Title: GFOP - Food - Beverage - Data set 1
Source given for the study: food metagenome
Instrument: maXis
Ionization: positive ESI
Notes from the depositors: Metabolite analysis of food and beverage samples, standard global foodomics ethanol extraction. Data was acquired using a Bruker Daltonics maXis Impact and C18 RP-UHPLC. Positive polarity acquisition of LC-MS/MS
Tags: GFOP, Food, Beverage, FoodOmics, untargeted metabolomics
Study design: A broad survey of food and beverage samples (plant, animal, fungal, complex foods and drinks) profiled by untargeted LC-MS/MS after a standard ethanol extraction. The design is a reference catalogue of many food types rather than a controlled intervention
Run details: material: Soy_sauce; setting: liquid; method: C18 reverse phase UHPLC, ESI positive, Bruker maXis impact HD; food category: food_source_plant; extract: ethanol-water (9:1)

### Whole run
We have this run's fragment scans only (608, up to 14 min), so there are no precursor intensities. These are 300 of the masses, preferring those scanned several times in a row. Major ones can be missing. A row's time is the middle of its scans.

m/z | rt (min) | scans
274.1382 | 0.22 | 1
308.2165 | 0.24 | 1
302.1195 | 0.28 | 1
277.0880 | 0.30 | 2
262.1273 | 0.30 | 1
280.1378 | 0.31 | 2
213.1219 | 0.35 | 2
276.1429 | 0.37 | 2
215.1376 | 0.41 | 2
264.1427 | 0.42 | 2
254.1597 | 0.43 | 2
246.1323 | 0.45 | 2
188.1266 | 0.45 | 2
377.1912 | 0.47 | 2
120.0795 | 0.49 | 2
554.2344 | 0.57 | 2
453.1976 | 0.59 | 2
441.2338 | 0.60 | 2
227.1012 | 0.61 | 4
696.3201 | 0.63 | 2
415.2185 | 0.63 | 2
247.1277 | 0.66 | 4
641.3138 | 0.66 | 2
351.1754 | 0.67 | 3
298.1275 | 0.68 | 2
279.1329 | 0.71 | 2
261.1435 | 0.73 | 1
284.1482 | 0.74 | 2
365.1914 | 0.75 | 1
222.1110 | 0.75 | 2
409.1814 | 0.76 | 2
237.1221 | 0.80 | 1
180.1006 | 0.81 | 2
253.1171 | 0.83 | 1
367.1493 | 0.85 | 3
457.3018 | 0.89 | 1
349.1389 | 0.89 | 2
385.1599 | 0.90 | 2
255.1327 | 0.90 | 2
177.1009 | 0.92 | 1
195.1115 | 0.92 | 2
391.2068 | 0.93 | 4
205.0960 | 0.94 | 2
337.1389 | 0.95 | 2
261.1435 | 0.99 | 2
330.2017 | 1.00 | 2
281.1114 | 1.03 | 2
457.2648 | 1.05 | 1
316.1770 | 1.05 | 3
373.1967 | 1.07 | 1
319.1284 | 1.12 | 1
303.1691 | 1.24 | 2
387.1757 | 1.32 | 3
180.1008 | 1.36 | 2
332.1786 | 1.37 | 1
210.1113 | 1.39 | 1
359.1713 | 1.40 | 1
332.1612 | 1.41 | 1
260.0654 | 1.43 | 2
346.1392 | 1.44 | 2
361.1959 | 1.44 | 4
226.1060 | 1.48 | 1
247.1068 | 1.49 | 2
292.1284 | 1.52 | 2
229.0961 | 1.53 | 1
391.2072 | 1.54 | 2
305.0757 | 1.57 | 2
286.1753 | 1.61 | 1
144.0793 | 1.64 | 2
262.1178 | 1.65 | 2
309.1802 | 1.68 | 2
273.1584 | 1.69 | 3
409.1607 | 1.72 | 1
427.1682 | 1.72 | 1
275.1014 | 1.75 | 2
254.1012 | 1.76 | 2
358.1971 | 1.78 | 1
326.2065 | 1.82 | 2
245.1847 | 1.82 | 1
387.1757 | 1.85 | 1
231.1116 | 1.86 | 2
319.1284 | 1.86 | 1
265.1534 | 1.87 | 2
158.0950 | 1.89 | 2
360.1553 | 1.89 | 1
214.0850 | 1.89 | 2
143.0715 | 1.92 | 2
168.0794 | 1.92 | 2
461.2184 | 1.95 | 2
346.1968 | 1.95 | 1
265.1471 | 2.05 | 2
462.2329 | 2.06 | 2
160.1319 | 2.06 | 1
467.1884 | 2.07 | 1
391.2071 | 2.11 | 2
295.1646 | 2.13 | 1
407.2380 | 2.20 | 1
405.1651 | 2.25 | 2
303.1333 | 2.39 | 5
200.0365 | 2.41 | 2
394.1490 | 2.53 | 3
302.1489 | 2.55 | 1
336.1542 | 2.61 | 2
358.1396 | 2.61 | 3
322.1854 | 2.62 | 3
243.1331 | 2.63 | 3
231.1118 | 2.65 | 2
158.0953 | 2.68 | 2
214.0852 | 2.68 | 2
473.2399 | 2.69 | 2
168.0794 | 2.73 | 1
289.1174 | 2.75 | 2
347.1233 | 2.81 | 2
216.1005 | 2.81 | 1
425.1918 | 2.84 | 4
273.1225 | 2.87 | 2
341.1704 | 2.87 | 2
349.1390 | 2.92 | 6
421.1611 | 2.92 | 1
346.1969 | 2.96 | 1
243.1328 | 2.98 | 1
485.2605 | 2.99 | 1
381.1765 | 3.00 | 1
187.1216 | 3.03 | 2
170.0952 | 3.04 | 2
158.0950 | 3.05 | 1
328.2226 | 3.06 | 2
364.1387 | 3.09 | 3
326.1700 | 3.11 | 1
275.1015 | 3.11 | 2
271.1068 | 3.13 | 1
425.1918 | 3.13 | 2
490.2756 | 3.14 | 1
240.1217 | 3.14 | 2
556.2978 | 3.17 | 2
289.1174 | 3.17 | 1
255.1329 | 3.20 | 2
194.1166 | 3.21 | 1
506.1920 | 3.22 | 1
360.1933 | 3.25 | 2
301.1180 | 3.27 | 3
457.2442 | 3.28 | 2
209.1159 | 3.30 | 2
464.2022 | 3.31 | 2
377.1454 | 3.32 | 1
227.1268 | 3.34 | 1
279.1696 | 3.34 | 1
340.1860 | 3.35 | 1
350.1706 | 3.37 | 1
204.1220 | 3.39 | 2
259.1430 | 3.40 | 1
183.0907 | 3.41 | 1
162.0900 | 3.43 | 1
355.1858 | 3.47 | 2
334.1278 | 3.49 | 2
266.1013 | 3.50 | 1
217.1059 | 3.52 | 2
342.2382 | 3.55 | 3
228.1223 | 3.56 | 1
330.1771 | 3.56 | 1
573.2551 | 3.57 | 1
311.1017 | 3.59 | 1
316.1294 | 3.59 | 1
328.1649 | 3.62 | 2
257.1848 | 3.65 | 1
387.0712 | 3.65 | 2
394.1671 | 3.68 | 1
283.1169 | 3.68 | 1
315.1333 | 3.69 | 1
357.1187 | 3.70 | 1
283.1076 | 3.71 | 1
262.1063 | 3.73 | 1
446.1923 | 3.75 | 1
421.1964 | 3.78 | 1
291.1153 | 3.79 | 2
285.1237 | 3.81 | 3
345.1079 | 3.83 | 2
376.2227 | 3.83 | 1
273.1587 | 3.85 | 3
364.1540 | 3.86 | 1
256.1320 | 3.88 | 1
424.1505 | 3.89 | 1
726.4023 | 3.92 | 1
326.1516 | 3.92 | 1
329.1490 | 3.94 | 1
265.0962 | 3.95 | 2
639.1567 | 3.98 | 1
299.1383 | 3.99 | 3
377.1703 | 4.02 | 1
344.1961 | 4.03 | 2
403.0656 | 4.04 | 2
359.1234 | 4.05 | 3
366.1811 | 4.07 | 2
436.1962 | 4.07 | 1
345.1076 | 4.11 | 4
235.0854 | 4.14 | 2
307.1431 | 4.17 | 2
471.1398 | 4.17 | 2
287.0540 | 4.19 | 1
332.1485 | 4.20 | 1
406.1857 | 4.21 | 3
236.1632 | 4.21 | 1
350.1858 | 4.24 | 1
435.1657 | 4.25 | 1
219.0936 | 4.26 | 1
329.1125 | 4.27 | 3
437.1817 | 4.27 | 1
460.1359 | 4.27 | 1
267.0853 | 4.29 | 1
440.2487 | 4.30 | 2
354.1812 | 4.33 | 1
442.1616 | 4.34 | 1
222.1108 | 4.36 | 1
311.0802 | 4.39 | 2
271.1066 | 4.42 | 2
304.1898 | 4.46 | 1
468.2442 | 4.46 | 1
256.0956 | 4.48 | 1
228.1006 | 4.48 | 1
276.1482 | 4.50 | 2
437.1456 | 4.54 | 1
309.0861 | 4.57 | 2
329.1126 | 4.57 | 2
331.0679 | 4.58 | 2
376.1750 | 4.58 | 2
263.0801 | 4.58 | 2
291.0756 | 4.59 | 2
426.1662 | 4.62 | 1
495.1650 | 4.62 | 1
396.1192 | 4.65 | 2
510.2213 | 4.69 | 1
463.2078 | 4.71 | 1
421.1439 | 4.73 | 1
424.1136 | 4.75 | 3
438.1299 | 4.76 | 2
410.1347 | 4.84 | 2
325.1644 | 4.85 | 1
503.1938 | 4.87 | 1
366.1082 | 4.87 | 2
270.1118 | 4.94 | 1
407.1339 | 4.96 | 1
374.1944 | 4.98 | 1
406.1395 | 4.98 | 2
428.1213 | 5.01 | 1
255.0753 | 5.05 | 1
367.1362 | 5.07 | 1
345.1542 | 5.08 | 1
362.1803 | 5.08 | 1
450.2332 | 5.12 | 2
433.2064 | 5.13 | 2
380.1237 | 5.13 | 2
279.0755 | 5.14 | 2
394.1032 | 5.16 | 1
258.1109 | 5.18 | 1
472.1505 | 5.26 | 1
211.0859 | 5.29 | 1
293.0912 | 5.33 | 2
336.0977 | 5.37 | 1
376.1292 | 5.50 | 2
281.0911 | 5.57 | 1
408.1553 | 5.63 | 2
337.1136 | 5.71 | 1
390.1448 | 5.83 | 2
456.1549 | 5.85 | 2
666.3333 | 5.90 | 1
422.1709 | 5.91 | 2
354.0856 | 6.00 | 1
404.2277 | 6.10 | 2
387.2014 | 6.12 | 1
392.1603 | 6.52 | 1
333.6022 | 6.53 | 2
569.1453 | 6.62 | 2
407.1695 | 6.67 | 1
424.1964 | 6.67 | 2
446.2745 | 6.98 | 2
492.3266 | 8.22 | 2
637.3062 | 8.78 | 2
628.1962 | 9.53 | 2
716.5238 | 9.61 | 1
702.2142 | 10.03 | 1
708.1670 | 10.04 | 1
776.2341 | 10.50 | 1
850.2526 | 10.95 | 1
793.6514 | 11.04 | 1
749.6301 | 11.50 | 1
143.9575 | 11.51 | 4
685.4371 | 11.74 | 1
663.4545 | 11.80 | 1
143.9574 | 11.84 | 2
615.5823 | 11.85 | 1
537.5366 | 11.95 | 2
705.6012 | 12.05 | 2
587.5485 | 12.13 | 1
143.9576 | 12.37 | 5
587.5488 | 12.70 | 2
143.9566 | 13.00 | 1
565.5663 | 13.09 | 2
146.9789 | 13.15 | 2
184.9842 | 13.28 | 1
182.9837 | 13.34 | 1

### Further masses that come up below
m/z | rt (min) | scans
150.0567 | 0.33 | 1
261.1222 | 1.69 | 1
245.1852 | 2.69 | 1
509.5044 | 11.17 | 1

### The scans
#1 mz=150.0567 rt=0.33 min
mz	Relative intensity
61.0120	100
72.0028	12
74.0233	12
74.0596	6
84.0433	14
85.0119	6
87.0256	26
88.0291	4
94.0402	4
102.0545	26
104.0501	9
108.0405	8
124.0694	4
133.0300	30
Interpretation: [M+H]+ of C5H11NO2S: Methionine, CSCCC(N)C(=O)O. Likely class: Carboxylic acids and derivatives.
Structure candidates for C5H11NO2S [M+H]+, most likely first:
Methionine, CSCCC(N)C(=O)O (0.95)
none of these (0.05)
Annotated peaks:
74.0233: C2H4NO2+ loss of C3H8S
74.0596: C3H8NO+ loss of C2H4OS
84.0433: C4H6NO+
87.0256: C4H7S+ loss of CH5NO2
102.0545: C4H8NO2+ loss of CH4S
133.0300: C5H9O2S+ loss of NH3

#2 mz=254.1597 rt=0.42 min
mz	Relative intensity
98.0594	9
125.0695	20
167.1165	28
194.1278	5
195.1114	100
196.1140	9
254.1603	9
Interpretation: [M+H]+ of C11H19N5O2; a weak lead is Verpacamide A, NC(N)=NCCCC1NC(=O)C2CCCN2C1=O or something close to it. Likely class: Carboxylic acids and derivatives.
Annotated peaks:
98.0594: C5H8NO+
125.0695: C6H9N2O+
167.1165: C9H15N2O+ loss of C2H5N3O
194.1278: C10H16N3O+ loss of CH4N2O
195.1114: C10H15N2O2+ loss of CH5N3
254.1603: C11H20N5O2+ precursor

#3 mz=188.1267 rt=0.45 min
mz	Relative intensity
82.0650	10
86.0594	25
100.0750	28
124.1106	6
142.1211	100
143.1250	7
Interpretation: [M+H]+ of C9H17NO3; probably 4-methyl-2-(2-oxopropylamino)pentanoic acid, CC(=O)CNC(CC(C)C)C(=O)O or a near isomer. Likely class: Carboxylic acids and derivatives.
Annotated peaks:
82.0650: C5H8N+
86.0594: C4H8NO+
100.0750: C5H10NO+ loss of C4H8O2
124.1106: C8H14N+ loss of CH2O2 + H2O
142.1211: C8H16NO+ loss of CH2O2

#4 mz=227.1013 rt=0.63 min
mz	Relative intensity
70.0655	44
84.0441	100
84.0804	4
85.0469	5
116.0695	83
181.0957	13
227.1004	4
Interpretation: C10H14N2O4, seen as [M+H]+. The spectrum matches PyroGlu-Pro, O=C1CCC(C(=O)N2CCCC2C(=O)O)N1 (MSI level 2). A positional isomer or stereoisomer could give the same spectrum. Class: Organic acids and derivatives > Carboxylic acids and derivatives.
Annotated peaks:
70.0655: C4H8N+ pyrrolinium (proline/pyrrolidine immonium)
84.0441: C4H6NO+ (*C1CCC(=O)N1)
84.0804: C5H10N+
116.0695: C5H10NO2+
181.0957: C9H13N2O2+ loss of CH2O2
227.1004: C10H15N2O4+ precursor

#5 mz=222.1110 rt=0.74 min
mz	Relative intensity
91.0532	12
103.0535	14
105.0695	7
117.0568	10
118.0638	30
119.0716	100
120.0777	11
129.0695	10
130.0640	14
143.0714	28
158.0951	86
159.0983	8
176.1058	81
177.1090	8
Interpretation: [M+H]+ of C12H15NO3; best candidate, uncertain: 2-(2-oxopropylamino)-3-phenylpropanoic acid, CC(=O)CNC(Cc1ccccc1)C(=O)O. Likely class: Carboxylic acids and derivatives.
Structure candidates for C12H15NO3 [M+H]+, most likely first:
2-(2-oxopropylamino)-3-phenylpropanoic acid, CC(=O)CNC(Cc1ccccc1)C(=O)O (0.63)
none of these (0.37)
Annotated peaks:
91.0532: C7H7+
103.0535: C8H7+
105.0695: C8H9+
117.0568: C8H7N+•
118.0638: C8H8N+
119.0716: C8H9N+•
129.0695: C10H9+ loss of C2H7NO3
130.0640: C9H8N+ loss of C3H8O3
143.0714: C10H9N+•
158.0951: C11H12N+ loss of CH2O2 + H2O
176.1058: C11H14NO+ loss of CH2O2

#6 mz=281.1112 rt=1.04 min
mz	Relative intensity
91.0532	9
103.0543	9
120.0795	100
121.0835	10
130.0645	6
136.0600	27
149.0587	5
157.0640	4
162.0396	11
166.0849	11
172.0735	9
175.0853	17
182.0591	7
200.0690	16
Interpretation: Level 3: C13H16N2O5 | [M+H]+ | Asp-Phe or isomer | NC(CC(=O)O)C(=O)NC(Cc1ccccc1)C(=O)O. (Carboxylic acids and derivatives).
Annotated peaks:
91.0532: C7H7+
103.0543: C8H7+
120.0795: C8H10N+
130.0645: C9H8N+
149.0587: C9H9O2+
157.0640: C11H9O+
166.0849: C9H12NO2+
172.0735: C11H10NO+
175.0853: C10H11N2O+
182.0591: C12H8NO+
200.0690: C12H10NO2+

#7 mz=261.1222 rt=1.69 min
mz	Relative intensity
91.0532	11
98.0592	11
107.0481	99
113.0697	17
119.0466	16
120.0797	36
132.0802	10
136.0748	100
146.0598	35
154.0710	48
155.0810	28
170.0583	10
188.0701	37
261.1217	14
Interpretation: [M+H]+ of C14H16N2O3: cyclo(tyrosyl-prolyl), O=C1NC(Cc2ccc(O)cc2)C(=O)N2CCCC12, or an isomer much like it. Likely class: Carboxylic acids and derivatives.
Annotated peaks:
91.0532: C7H7+
98.0592: C5H8NO+
107.0481: C7H7O+
113.0697: C5H9N2O+
120.0797: C8H10N+
132.0802: C9H10N+
136.0748: C8H10NO+
146.0598: C9H8NO+
155.0810: C7H11N2O2+
170.0583: C11H8NO+ loss of C3H9NO2
188.0701: C11H10NO2+ loss of C3H7NO
261.1217: C14H17N2O3+ precursor

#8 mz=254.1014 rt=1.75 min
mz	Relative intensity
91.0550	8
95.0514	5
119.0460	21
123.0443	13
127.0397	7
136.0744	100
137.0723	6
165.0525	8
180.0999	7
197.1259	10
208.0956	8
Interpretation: [M+H]+ of C12H15NO5; best candidate, uncertain: N-Lactoyl-tyrosine (N-Lac-Tyr), CC(O)C(=O)NC(Cc1ccc(O)cc1)C(=O)O. Likely class: Carboxylic acids and derivatives.
Structure candidates for C12H15NO5 [M+H]+, most likely first:
N-Lactoyl-tyrosine (N-Lac-Tyr), CC(O)C(=O)NC(Cc1ccc(O)cc1)C(=O)O (0.65)
none of these (0.35)
Annotated peaks:
136.0744: C8H10NO+
165.0525: C9H9O3+ loss of C3H7NO2
180.0999: C10H14NO2+ loss of C2H2O3
208.0956: C11H14NO3+ loss of CH2O2

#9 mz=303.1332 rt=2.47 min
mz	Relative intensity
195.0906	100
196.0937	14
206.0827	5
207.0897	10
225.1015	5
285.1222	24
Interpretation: [M+H]+ of C16H18N2O4; best candidate, uncertain: Aspergillspin B, OCC(O)C(O)CC(O)c1nccc2c1[nH]c1ccccc12. Likely class: Harmala alkaloids.
Structure candidates for C16H18N2O4 [M+H]+, most likely first:
Aspergillspin B, OCC(O)C(O)CC(O)c1nccc2c1[nH]c1ccccc12 (0.63)
none of these (0.37)
Annotated peaks:
195.0906: C13H11N2+
207.0897: C14H11N2+
225.1015: C14H13N2O+ loss of C2H6O3
285.1222: C16H17N2O3+ loss of H2O

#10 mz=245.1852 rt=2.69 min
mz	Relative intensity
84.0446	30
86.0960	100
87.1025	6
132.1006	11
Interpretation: [M+H]+ of C12H24N2O3; probably Leucylleucine, CC(C)CC(N)C(=O)NC(CC(C)C)C(=O)O or a near isomer. Likely class: Carboxylic acids and derivatives. This scan alone may not settle the call.
Structure candidates for C12H24N2O3 [M+H]+, most likely first:
Leucylleucine, CC(C)CC(N)C(=O)NC(CC(C)C)C(=O)O (0.19)
H-Leu-Ile-OH, CCC(C)C(NC(=O)C(N)CC(C)C)C(=O)O (0.09)
H-Ile-Leu-OH, CCC(C)C(N)C(=O)NC(CC(C)C)C(=O)O (0.05)
Isoleucylisoleucine, CCC(C)C(N)C(=O)NC(C(=O)O)C(C)CC (0.03)
none of these (0.64)
Annotated peaks:
84.0446: C4H6NO+
86.0960: C5H12N+
132.1006: C6H14NO2+

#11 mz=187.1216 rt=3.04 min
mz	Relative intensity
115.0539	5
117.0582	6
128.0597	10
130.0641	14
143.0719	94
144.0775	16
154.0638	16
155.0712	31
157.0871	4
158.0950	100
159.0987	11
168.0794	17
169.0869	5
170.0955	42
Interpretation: [M+H]+ of C12H14N2; best candidate, uncertain: Tetrahydroharman, CC1NCCc2c1[nH]c1ccccc21.
Structure candidates for C12H14N2 [M+H]+, most likely first:
Tetrahydroharman, CC1NCCc2c1[nH]c1ccccc21 (0.63)
1-methyl-2,3,4,5-tetrahydro-1H-pyrido[4,3-b]indole, CC1NCCc2[nH]c3ccccc3c21 (0.06)
none of these (0.31)
Annotated peaks:
115.0539: C9H7+ loss of C3H8N2
130.0641: C9H8N+ loss of C3H7N
143.0719: C10H9N+•
155.0712: C11H9N+•
158.0950: C11H12N+ loss of CH3N
170.0955: C12H12N+ loss of NH3

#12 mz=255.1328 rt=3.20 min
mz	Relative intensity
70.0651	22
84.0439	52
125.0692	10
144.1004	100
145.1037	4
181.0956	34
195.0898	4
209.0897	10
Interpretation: [M+H]+ of C12H18N2O4; probably CCOC(=O)C1CCCN1C(=O)C1CCC(=O)N1 or a near isomer. Likely class: Carboxylic acids and derivatives.
Annotated peaks:
70.0651: C4H8N+
84.0439: C4H6NO+
125.0692: C6H9N2O+
144.1004: C7H14NO2+
181.0956: C9H13N2O2+ loss of C3H6O2
209.0897: C10H13N2O3+ loss of C2H6O

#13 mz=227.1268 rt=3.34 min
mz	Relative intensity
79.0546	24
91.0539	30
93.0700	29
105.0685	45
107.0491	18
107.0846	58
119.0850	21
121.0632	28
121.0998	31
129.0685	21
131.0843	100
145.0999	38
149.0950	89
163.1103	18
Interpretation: Neutral formula C12H18O4 ([M+H]+); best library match 12-hydroxyjasmonic acid, SMILES O=C(O)CC1CCC(=O)C1CC=CCCO. Isomers are not excluded. (Lipids and lipid-like molecules / Fatty Acyls).
Annotated peaks:
79.0546: C6H7+
91.0539: C7H7+
93.0700: C7H9+
105.0685: C8H9+
107.0491: C7H7O+
107.0846: C8H11+
119.0850: C9H11+
121.0632: C8H9O+
121.0998: C9H13+
129.0685: C10H9+
131.0843: C10H11+
145.0999: C11H13+
149.0950: C10H13O+ loss of C2H6O3
163.1103: C11H15O+ loss of CH2O2 + H2O

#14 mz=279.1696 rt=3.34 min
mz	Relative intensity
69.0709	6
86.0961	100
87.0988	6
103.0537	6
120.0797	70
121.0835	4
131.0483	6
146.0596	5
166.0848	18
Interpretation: Level 3: C15H22N2O3 | [M+H]+ | H-Leu-Phe-OH or isomer | CC(C)CC(N)C(=O)NC(Cc1ccccc1)C(=O)O. Class: Carboxylic acids and derivatives.
Annotated peaks:
86.0961: C5H12N+
103.0537: C8H7+
120.0797: C8H10N+
166.0848: C9H12NO2+

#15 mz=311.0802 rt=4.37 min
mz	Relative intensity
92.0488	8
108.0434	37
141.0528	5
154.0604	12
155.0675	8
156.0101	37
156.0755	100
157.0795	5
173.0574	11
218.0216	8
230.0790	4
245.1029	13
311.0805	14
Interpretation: [M+H]+ of C12H14N4O4S, probably Sulfadimethoxine, COc1cc(NS(=O)(=O)c2ccc(N)cc2)nc(OC)n1. Likely class: Benzene and substituted derivatives.
Structure candidates for C12H14N4O4S [M+H]+, most likely first:
Sulfadimethoxine, COc1cc(NS(=O)(=O)c2ccc(N)cc2)nc(OC)n1 (0.79)
sulphamoprine, COc1cc(OC)nc(NS(=O)(=O)c2ccc(N)cc2)n1 (0.09)
Sulfadoxine, COc1ncnc(NS(=O)(=O)c2ccc(N)cc2)c1OC (0.05)
none of these (0.07)
Annotated peaks:
92.0488: C6H6N+ (*c1ccc(N)cc1)
108.0434: C6H6NO+
141.0528: C7H9O3+
154.0604: C6H8N3O2+ (*Nc1cc(OC)nc(OC)n1)
156.0101: C6H6NO2S+ (*S(=O)(=O)c1ccc(N)cc1)
156.0755: C6H10N3O2+ (*Nc1cc(OC)nc(OC)n1)
218.0216: C6H8N3O4S+ (*S(=O)(=O)Nc1cc(OC)nc(OC)n1)
245.1029: C12H13N4O2+ loss of H2O2S
311.0805: C12H15N4O4S+ precursor

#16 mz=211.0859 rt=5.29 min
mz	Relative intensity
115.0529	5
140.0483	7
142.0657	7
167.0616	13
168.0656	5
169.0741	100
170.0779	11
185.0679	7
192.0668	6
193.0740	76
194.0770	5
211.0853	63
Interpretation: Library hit: 1-acetyl beta carboline; C13H10N2O; [M+H]+; c1ccc2[nH]c3c(C(C)=O)nccc3c2c1. Stereochemistry is not determined. Compound class: Alkaloids and derivatives > Harmala alkaloids.
Annotated peaks:
169.0741: C11H9N2+ loss of C2H2O
193.0740: C13H9N2+ loss of H2O
211.0853: C13H11N2O+ precursor

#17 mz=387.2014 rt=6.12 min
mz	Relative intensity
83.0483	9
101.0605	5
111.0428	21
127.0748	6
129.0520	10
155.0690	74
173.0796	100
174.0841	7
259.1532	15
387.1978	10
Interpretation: [M+H]+ of C19H30O8; best candidate, uncertain: CC1(C)COC(=O)CCCCC(=O)OCCOC(=O)CCCCC(=O)OC1. Likely class: Carboxylic acids and derivatives.
Structure candidates for C19H30O8 [M+H]+, most likely first:
CC1(C)COC(=O)CCCCC(=O)OCCOC(=O)CCCCC(=O)OC1 (0.67)
none of these (0.33)
Annotated peaks:
83.0483: C5H7O+
111.0428: C6H7O2+
127.0748: C7H11O2+
155.0690: C8H11O3+
173.0796: C8H13O4+
259.1532: C13H23O5+
387.1978: C19H31O8+ precursor

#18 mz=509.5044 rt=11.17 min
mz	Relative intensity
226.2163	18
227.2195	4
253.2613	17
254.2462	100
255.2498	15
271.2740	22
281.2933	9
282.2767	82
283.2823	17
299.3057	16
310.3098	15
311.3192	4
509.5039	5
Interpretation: [M+H]+ of C32H64N2O2; a weak lead is N-[2-(tetradecanoylamino)ethyl]hexadecanamide, CCCCCCCCCCCCCCCC(=O)NCCNC(=O)CCCCCCCCCCCCC or something close to it. Likely class: Fatty Acyls.
Annotated peaks:
226.2163: C14H28NO+
253.2613: C16H33N2+
254.2462: C16H32NO+
271.2740: C16H35N2O+
281.2933: C18H37N2+
282.2767: C18H36NO+
310.3098: C20H40NO+
509.5039: C32H65N2O2+ precursor

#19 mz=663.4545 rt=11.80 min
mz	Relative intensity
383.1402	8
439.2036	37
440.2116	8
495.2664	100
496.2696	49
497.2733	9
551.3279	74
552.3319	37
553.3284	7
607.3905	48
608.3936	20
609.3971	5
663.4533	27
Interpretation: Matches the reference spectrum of Tris(2,4-di-tert-butylphenyl)phosphate. Formula C42H63O4P, ion [M+H]+, structure CC(C)(C)c1ccc(OP(=O)(Oc2ccc(C(C)(C)C)cc2C(C)(C)C)Oc2ccc(C(C)(C)C)cc2C(C)(C)C)c(C(C)(C)C)c1. Compound class: Organic phosphoric acids and derivatives.
Annotated peaks:
383.1402: C22H24O4P+
551.3279: C34H48O4P+
607.3905: C38H56O4P+ loss of C4H8
663.4533: C42H64O4P+ precursor

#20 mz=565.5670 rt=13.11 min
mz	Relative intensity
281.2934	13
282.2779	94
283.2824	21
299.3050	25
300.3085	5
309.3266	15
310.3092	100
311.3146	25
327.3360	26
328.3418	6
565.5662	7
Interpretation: [M+H]+ of C36H72N2O2; a weak lead is N-[2-(hexadecanoylamino)ethyl]octadecanamide, CCCCCCCCCCCCCCCCCC(=O)NCCNC(=O)CCCCCCCCCCCCCCC or something close to it. Likely class: Fatty Acyls.
Annotated peaks:
281.2934: C18H37N2+
282.2779: C18H36NO+
299.3050: C18H39N2O+
310.3092: C20H40NO+
327.3360: C20H43N2O+
565.5662: C36H73N2O2+ precursor

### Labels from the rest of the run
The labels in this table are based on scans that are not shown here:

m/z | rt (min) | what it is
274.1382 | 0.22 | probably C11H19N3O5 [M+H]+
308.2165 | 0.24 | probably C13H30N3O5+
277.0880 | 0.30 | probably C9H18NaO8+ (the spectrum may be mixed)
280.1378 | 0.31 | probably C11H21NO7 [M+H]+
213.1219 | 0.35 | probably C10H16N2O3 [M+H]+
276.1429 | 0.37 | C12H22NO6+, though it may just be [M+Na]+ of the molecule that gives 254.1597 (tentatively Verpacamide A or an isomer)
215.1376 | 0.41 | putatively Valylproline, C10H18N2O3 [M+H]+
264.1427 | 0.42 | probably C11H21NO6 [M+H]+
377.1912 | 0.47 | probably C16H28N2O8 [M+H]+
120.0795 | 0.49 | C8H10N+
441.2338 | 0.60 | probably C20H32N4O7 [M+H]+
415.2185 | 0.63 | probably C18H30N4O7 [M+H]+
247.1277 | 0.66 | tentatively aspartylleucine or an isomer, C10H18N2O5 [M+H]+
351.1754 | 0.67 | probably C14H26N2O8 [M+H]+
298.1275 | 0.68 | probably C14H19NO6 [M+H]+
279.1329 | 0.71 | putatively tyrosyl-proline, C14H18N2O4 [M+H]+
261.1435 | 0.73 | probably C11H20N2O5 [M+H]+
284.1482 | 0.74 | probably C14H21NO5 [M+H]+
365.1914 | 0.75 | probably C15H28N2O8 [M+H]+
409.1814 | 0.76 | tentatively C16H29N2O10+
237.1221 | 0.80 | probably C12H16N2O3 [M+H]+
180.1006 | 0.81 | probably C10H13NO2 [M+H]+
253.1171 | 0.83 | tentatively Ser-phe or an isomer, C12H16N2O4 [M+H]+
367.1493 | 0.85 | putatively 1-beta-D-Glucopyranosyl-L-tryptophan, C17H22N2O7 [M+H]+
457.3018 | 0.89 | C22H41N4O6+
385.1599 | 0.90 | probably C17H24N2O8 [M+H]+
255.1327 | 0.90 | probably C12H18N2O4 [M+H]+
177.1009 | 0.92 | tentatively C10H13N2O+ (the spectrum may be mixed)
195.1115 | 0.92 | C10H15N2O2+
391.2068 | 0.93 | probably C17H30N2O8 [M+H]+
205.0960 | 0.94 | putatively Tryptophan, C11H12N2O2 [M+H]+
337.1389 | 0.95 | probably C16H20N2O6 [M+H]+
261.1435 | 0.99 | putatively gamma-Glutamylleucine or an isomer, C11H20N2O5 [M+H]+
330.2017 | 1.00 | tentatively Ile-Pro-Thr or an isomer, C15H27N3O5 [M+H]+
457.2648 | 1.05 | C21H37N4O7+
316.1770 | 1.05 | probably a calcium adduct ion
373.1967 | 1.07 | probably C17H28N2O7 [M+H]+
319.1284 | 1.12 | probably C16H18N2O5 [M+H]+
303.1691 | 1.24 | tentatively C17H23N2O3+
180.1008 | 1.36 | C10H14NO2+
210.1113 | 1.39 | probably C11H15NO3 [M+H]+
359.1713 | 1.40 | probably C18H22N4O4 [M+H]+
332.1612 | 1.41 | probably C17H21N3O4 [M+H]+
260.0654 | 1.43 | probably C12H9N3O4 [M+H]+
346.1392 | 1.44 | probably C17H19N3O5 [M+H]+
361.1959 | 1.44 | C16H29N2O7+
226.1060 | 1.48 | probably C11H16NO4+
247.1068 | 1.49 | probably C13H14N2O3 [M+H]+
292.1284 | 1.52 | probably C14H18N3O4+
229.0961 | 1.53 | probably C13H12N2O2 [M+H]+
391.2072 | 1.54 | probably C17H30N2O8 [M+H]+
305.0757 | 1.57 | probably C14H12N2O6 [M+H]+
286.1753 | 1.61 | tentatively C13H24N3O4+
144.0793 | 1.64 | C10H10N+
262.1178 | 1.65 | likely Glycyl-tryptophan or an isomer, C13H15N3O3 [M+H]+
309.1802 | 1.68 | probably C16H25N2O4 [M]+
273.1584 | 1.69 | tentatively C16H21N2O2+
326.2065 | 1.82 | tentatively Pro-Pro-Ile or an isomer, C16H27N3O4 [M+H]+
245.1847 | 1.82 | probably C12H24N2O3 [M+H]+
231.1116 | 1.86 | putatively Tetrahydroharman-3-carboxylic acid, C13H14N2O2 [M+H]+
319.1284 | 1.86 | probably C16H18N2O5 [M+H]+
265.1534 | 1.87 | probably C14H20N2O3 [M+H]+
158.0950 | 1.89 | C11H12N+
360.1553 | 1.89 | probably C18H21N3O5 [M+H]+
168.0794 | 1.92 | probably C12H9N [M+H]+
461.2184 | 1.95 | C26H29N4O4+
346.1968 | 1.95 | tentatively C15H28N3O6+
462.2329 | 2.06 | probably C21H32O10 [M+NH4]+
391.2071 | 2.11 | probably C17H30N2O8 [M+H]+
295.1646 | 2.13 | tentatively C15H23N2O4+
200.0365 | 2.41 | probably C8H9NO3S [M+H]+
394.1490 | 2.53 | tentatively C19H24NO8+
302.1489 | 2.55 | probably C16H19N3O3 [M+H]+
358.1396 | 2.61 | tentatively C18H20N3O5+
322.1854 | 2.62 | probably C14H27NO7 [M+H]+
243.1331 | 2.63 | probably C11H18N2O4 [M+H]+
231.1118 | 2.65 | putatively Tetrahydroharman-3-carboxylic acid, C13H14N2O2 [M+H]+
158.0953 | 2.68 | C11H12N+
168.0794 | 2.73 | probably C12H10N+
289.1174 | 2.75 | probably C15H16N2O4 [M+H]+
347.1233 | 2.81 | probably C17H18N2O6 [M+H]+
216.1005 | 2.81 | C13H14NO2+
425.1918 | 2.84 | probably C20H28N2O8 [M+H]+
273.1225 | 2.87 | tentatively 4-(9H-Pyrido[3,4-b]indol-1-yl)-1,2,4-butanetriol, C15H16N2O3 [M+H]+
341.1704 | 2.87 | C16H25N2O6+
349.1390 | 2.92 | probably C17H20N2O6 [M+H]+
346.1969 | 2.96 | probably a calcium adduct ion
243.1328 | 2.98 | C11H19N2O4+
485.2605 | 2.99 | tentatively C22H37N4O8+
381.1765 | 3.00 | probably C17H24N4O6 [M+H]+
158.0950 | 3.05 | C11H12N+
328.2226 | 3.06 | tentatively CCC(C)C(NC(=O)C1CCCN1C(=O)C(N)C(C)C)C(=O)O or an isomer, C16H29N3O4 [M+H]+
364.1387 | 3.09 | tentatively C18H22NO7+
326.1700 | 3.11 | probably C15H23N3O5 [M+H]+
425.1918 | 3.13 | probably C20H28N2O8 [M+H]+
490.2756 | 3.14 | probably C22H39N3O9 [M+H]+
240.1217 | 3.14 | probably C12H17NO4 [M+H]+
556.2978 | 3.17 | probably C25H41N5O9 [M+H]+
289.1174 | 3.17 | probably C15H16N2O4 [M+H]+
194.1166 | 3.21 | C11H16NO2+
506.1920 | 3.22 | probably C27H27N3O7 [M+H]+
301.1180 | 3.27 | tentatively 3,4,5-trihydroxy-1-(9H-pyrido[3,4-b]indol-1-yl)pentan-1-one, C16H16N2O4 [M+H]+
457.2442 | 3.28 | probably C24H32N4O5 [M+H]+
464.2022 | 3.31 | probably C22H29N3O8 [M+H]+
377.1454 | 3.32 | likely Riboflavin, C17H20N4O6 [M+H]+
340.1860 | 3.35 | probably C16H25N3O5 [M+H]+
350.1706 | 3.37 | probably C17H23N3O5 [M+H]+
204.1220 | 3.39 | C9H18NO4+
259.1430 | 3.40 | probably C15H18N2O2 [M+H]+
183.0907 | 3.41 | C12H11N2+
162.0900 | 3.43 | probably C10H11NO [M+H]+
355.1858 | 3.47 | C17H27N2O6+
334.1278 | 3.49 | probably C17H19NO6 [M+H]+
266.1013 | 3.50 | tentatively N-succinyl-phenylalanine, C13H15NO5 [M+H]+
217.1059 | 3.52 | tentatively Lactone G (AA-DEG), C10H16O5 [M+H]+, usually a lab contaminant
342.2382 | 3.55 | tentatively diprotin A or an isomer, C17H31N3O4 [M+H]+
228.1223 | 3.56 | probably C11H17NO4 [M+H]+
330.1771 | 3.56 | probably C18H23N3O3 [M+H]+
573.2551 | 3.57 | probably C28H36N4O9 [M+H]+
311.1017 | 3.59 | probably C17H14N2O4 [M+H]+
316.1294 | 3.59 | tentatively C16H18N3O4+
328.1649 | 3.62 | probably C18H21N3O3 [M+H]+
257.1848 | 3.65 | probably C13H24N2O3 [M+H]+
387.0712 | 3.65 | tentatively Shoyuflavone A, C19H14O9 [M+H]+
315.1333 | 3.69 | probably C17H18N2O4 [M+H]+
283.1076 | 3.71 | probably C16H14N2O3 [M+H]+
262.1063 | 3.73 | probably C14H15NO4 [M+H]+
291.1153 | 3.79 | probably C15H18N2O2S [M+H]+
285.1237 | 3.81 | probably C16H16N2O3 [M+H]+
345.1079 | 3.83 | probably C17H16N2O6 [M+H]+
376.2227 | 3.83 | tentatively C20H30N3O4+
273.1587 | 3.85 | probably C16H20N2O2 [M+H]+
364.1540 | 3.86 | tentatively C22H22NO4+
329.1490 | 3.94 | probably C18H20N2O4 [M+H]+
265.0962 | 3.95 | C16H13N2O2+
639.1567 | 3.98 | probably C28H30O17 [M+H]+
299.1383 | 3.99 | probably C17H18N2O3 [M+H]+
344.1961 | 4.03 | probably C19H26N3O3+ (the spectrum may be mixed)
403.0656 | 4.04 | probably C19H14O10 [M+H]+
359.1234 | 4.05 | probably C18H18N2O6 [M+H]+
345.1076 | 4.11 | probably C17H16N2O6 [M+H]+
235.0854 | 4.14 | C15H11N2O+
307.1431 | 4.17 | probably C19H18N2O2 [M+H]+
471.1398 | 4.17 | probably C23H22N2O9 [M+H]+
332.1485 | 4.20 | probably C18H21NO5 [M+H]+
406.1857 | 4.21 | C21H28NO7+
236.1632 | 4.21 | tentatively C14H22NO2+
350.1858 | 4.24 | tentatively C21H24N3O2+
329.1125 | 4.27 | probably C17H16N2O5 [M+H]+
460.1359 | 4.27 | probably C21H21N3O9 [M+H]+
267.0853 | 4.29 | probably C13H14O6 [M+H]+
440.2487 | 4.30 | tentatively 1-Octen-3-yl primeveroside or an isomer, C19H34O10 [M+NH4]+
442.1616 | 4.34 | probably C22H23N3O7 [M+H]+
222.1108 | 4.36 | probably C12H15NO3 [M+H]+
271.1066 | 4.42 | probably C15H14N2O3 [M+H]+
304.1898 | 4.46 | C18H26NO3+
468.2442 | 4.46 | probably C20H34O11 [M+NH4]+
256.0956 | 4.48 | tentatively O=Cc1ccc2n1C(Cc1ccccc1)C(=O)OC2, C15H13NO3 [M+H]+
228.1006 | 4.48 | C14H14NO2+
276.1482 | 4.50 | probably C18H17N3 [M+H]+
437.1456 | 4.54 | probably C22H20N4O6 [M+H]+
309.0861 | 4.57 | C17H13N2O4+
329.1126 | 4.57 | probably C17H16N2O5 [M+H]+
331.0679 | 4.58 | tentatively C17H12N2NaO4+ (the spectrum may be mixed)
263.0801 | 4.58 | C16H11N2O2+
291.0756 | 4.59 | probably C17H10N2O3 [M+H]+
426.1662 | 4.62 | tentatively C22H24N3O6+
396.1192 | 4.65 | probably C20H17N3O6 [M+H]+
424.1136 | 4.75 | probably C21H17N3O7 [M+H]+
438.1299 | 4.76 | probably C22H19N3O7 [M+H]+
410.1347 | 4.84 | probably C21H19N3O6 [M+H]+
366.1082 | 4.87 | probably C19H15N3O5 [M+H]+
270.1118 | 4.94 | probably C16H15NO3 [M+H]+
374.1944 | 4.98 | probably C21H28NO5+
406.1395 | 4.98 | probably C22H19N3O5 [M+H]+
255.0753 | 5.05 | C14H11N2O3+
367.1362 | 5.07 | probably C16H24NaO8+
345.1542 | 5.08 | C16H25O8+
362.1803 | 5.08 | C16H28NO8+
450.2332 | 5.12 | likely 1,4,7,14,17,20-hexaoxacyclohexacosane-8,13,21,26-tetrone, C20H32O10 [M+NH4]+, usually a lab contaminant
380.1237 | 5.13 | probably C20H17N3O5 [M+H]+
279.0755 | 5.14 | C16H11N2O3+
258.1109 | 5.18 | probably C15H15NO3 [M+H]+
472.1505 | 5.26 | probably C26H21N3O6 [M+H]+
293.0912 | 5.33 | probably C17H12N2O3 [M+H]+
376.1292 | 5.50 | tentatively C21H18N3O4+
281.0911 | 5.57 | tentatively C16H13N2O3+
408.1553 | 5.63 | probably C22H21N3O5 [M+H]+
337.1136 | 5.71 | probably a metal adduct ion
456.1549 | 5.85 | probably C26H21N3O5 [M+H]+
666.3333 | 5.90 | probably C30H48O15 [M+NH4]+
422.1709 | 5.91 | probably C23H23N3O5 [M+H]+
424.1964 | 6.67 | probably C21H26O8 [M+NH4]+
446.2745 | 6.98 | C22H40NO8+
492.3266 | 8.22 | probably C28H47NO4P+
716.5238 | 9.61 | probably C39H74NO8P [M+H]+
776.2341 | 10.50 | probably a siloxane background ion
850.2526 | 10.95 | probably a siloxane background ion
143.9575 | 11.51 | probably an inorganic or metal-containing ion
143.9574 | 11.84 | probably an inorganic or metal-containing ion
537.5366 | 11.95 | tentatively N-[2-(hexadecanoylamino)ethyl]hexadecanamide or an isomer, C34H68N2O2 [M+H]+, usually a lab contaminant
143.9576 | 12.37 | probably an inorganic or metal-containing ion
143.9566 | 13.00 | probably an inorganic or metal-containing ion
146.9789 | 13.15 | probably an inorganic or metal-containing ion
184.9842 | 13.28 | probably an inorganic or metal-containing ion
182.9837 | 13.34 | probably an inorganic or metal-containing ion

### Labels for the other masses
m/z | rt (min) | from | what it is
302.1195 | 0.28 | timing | probably [M+Na]+ of the molecule that gives 280.1378 (C11H21NO7)
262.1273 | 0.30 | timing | probably [M+H-H2O]+ of the molecule that gives 280.1378 (C11H21NO7)
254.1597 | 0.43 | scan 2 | tentatively Verpacamide A or an isomer, C11H19N5O2 [M+H]+
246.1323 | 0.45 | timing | probably [M+H-H2O]+ of the molecule that gives 264.1427 (C11H21NO6)
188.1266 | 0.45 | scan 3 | likely 4-methyl-2-(2-oxopropylamino)pentanoic acid or an isomer, C9H17NO3 [M+H]+
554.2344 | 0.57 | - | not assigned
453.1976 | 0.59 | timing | probably [2M+H]+ of the molecule that gives 227.1012 (putatively PyroGlu-Pro)
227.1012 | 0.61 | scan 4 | putatively PyroGlu-Pro, C10H14N2O4 [M+H]+
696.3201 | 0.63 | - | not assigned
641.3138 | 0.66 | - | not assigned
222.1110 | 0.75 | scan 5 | tentatively 2-(2-oxopropylamino)-3-phenylpropanoic acid, C12H15NO3 [M+H]+
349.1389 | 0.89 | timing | probably [M+H-H2O]+ of the molecule that gives 367.1493 (putatively 1-beta-D-Glucopyranosyl-L-tryptophan)
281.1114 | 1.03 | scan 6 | tentatively Asp-Phe or an isomer, C13H16N2O5 [M+H]+
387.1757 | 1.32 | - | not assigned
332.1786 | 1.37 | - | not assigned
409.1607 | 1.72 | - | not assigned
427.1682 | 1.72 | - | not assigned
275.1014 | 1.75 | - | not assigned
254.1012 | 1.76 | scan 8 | tentatively N-Lactoyl-tyrosine (N-Lac-Tyr), C12H15NO5 [M+H]+
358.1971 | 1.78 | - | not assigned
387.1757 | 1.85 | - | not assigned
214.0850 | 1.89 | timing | probably [M+H-NH3]+ of the molecule that gives 231.1116 (putatively Tetrahydroharman-3-carboxylic acid)
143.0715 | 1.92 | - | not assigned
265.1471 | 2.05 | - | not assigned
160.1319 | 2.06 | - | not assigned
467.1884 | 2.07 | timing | probably [M+Na]+ of the molecule that gives 462.2329 (C21H32O10)
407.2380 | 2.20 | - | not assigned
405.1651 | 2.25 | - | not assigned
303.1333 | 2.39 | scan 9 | tentatively Aspergillspin B, C16H18N2O4 [M+H]+
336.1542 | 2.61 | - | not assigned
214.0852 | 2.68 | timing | probably [M+H-NH3]+ of the molecule that gives 231.1118 (putatively Tetrahydroharman-3-carboxylic acid)
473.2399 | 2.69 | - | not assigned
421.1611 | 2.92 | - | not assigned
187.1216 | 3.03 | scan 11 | tentatively Tetrahydroharman, C12H14N2 [M+H]+
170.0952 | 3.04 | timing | probably [M+H-NH3]+ of the molecule that gives 187.1216 (tentatively Tetrahydroharman)
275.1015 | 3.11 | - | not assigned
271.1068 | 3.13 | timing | probably [M+H-H2O]+ of the molecule that gives 289.1174 (C15H16N2O4)
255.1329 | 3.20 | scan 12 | likely CCOC(=O)C1CCCN1C(=O)C1CCC(=O)N1 or an isomer, C12H18N2O4 [M+H]+
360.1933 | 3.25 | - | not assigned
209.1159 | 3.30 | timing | probably [M+H-H2O]+ of the molecule that gives 227.1268 (putatively 12-hydroxyjasmonic acid)
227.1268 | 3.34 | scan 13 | putatively 12-hydroxyjasmonic acid, C12H18O4 [M+H]+
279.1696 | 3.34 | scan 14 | tentatively H-Leu-Phe-OH or an isomer, C15H22N2O3 [M+H]+
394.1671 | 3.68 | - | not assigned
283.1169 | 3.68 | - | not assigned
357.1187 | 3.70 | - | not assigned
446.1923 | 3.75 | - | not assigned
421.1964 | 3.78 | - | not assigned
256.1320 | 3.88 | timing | probably [M+H-NH3]+ of the molecule that gives 273.1587 (C16H20N2O2)
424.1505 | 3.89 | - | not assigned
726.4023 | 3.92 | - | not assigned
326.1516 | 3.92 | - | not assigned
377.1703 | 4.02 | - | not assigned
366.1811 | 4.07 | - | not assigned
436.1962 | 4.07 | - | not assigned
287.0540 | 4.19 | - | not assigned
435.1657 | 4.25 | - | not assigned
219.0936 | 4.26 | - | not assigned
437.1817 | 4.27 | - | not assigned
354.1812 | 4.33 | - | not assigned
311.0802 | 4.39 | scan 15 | likely Sulfadimethoxine, C12H14N4O4S [M+H]+, often an added standard
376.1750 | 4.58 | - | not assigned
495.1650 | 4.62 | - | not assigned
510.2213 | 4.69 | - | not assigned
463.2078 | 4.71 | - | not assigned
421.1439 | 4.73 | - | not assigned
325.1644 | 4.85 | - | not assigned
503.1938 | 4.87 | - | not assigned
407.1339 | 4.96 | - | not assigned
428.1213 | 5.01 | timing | probably [M+Na]+ of the molecule that gives 406.1395 (C22H19N3O5)
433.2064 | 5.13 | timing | probably [M+H]+ of the molecule that gives 450.2332 (C20H32O10), usually a lab contaminant
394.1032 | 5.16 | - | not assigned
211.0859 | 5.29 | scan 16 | putatively 1-acetyl beta carboline, C13H10N2O [M+H]+
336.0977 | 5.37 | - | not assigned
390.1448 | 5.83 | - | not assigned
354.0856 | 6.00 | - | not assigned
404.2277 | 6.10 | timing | probably [M+NH4]+ of the molecule that gives 387.2014 (tentatively CC1(C)COC(=O)CCCCC(=O)OCCOC(=O)CCCCC(=O)OC1), usually a lab contaminant
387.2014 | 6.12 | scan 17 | tentatively CC1(C)COC(=O)CCCCC(=O)OCCOC(=O)CCCCC(=O)OC1, C19H30O8 [M+H]+, usually a lab contaminant
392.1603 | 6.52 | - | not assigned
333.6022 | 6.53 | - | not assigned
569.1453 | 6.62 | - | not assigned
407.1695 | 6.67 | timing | probably [M+H]+ of the molecule that gives 424.1964 (C21H26O8)
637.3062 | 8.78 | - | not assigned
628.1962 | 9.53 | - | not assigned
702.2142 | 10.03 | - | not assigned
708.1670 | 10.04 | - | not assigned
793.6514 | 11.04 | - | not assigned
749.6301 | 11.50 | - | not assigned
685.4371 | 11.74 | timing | probably [M+Na]+ of the molecule that gives 663.4545 (putatively Tris(2,4-di-tert-butylphenyl)phosphate), usually a lab contaminant
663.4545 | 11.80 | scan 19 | putatively Tris(2,4-di-tert-butylphenyl)phosphate, C42H63O4P [M+H]+, usually a lab contaminant
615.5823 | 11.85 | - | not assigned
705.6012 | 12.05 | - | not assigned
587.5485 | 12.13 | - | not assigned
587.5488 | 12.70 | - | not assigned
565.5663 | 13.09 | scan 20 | tentatively N-[2-(hexadecanoylamino)ethyl]octadecanamide or an isomer, C36H72N2O2 [M+H]+, usually a lab contaminant
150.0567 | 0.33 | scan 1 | Methionine, C5H11NO2S [M+H]+
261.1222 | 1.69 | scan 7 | cyclo(tyrosyl-prolyl) or an isomer, C14H16N2O3 [M+H]+
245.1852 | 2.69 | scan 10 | likely Leucylleucine or an isomer, C12H24N2O3 [M+H]+
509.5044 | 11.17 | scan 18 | tentatively N-[2-(tetradecanoylamino)ethyl]hexadecanamide or an isomer, C32H64N2O2 [M+H]+, usually a lab contaminant

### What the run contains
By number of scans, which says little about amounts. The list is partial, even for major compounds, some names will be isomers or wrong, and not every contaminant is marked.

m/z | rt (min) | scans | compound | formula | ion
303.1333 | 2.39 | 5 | tentatively Aspergillspin B | C16H18N2O4 | [M+H]+
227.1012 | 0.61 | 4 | putatively PyroGlu-Pro | C10H14N2O4 | [M+H]+
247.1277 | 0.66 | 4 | tentatively aspartylleucine or an isomer | C10H18N2O5 | [M+H]+
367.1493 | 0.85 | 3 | putatively 1-beta-D-Glucopyranosyl-L-tryptophan | C17H22N2O7 | [M+H]+
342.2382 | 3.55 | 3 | tentatively diprotin A or an isomer | C17H31N3O4 | [M+H]+
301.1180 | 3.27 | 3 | tentatively 3,4,5-trihydroxy-1-(9H-pyrido[3,4-b]indol-1-yl)pentan-1-one | C16H16N2O4 | [M+H]+
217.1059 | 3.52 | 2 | tentatively Lactone G (AA-DEG), usually a lab contaminant | C10H16O5 | [M+H]+
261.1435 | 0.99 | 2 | putatively gamma-Glutamylleucine or an isomer | C11H20N2O5 | [M+H]+
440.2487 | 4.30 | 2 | tentatively 1-Octen-3-yl primeveroside or an isomer | C19H34O10 | [M+NH4]+
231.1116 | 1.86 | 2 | putatively Tetrahydroharman-3-carboxylic acid | C13H14N2O2 | [M+H]+
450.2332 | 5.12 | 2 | likely 1,4,7,14,17,20-hexaoxacyclohexacosane-8,13,21,26-tetrone, usually a lab contaminant | C20H32O10 | [M+NH4]+
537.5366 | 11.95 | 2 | tentatively N-[2-(hexadecanoylamino)ethyl]hexadecanamide or an isomer, usually a lab contaminant | C34H68N2O2 | [M+H]+
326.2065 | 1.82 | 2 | tentatively Pro-Pro-Ile or an isomer | C16H27N3O4 | [M+H]+
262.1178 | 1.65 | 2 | likely Glycyl-tryptophan or an isomer | C13H15N3O3 | [M+H]+
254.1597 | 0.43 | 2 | tentatively Verpacamide A or an isomer | C11H19N5O2 | [M+H]+
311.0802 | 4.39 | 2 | likely Sulfadimethoxine, often an added standard | C12H14N4O4S | [M+H]+
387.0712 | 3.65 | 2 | tentatively Shoyuflavone A | C19H14O9 | [M+H]+
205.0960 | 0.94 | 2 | putatively Tryptophan | C11H12N2O2 | [M+H]+
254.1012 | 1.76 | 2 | tentatively N-Lactoyl-tyrosine (N-Lac-Tyr) | C12H15NO5 | [M+H]+
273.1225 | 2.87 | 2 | tentatively 4-(9H-Pyrido[3,4-b]indol-1-yl)-1,2,4-butanetriol | C15H16N2O3 | [M+H]+
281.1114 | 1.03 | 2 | tentatively Asp-Phe or an isomer | C13H16N2O5 | [M+H]+
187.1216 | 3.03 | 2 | tentatively Tetrahydroharman | C12H14N2 | [M+H]+
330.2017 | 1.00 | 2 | tentatively Ile-Pro-Thr or an isomer | C15H27N3O5 | [M+H]+
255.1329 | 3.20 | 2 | likely CCOC(=O)C1CCCN1C(=O)C1CCC(=O)N1 or an isomer | C12H18N2O4 | [M+H]+
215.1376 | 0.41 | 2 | putatively Valylproline | C10H18N2O3 | [M+H]+
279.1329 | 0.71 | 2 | putatively tyrosyl-proline | C14H18N2O4 | [M+H]+
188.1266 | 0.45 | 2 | likely 4-methyl-2-(2-oxopropylamino)pentanoic acid or an isomer | C9H17NO3 | [M+H]+
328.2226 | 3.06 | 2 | tentatively CCC(C)C(NC(=O)C1CCCN1C(=O)C(N)C(C)C)C(=O)O or an isomer | C16H29N3O4 | [M+H]+
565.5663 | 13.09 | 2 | tentatively N-[2-(hexadecanoylamino)ethyl]octadecanamide or an isomer, usually a lab contaminant | C36H72N2O2 | [M+H]+
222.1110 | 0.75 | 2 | tentatively 2-(2-oxopropylamino)-3-phenylpropanoic acid | C12H15NO3 | [M+H]+
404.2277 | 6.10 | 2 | tentatively CC1(C)COC(=O)CCCCC(=O)OCCOC(=O)CCCCC(=O)OC1, usually a lab contaminant | C19H30O8 | probably [M+NH4]+
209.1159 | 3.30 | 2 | putatively 12-hydroxyjasmonic acid | C12H18O4 | probably [M+H-H2O]+
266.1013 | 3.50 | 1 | tentatively N-succinyl-phenylalanine | C13H15NO5 | [M+H]+
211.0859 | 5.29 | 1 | putatively 1-acetyl beta carboline | C13H10N2O | [M+H]+
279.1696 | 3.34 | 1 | tentatively H-Leu-Phe-OH or an isomer | C15H22N2O3 | [M+H]+
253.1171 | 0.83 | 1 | tentatively Ser-phe or an isomer | C12H16N2O4 | [M+H]+
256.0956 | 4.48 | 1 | tentatively O=Cc1ccc2n1C(Cc1ccccc1)C(=O)OC2 | C15H13NO3 | [M+H]+
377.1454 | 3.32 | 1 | likely Riboflavin | C17H20N4O6 | [M+H]+
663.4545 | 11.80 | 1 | putatively Tris(2,4-di-tert-butylphenyl)phosphate, usually a lab contaminant | C42H63O4P | [M+H]+
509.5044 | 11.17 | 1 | tentatively N-[2-(tetradecanoylamino)ethyl]hexadecanamide or an isomer, usually a lab contaminant | C32H64N2O2 | [M+H]+
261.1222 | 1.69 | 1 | cyclo(tyrosyl-prolyl) or an isomer | C14H16N2O3 | [M+H]+
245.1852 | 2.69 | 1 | likely Leucylleucine or an isomer | C12H24N2O3 | [M+H]+
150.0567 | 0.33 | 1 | Methionine | C5H11NO2S | [M+H]+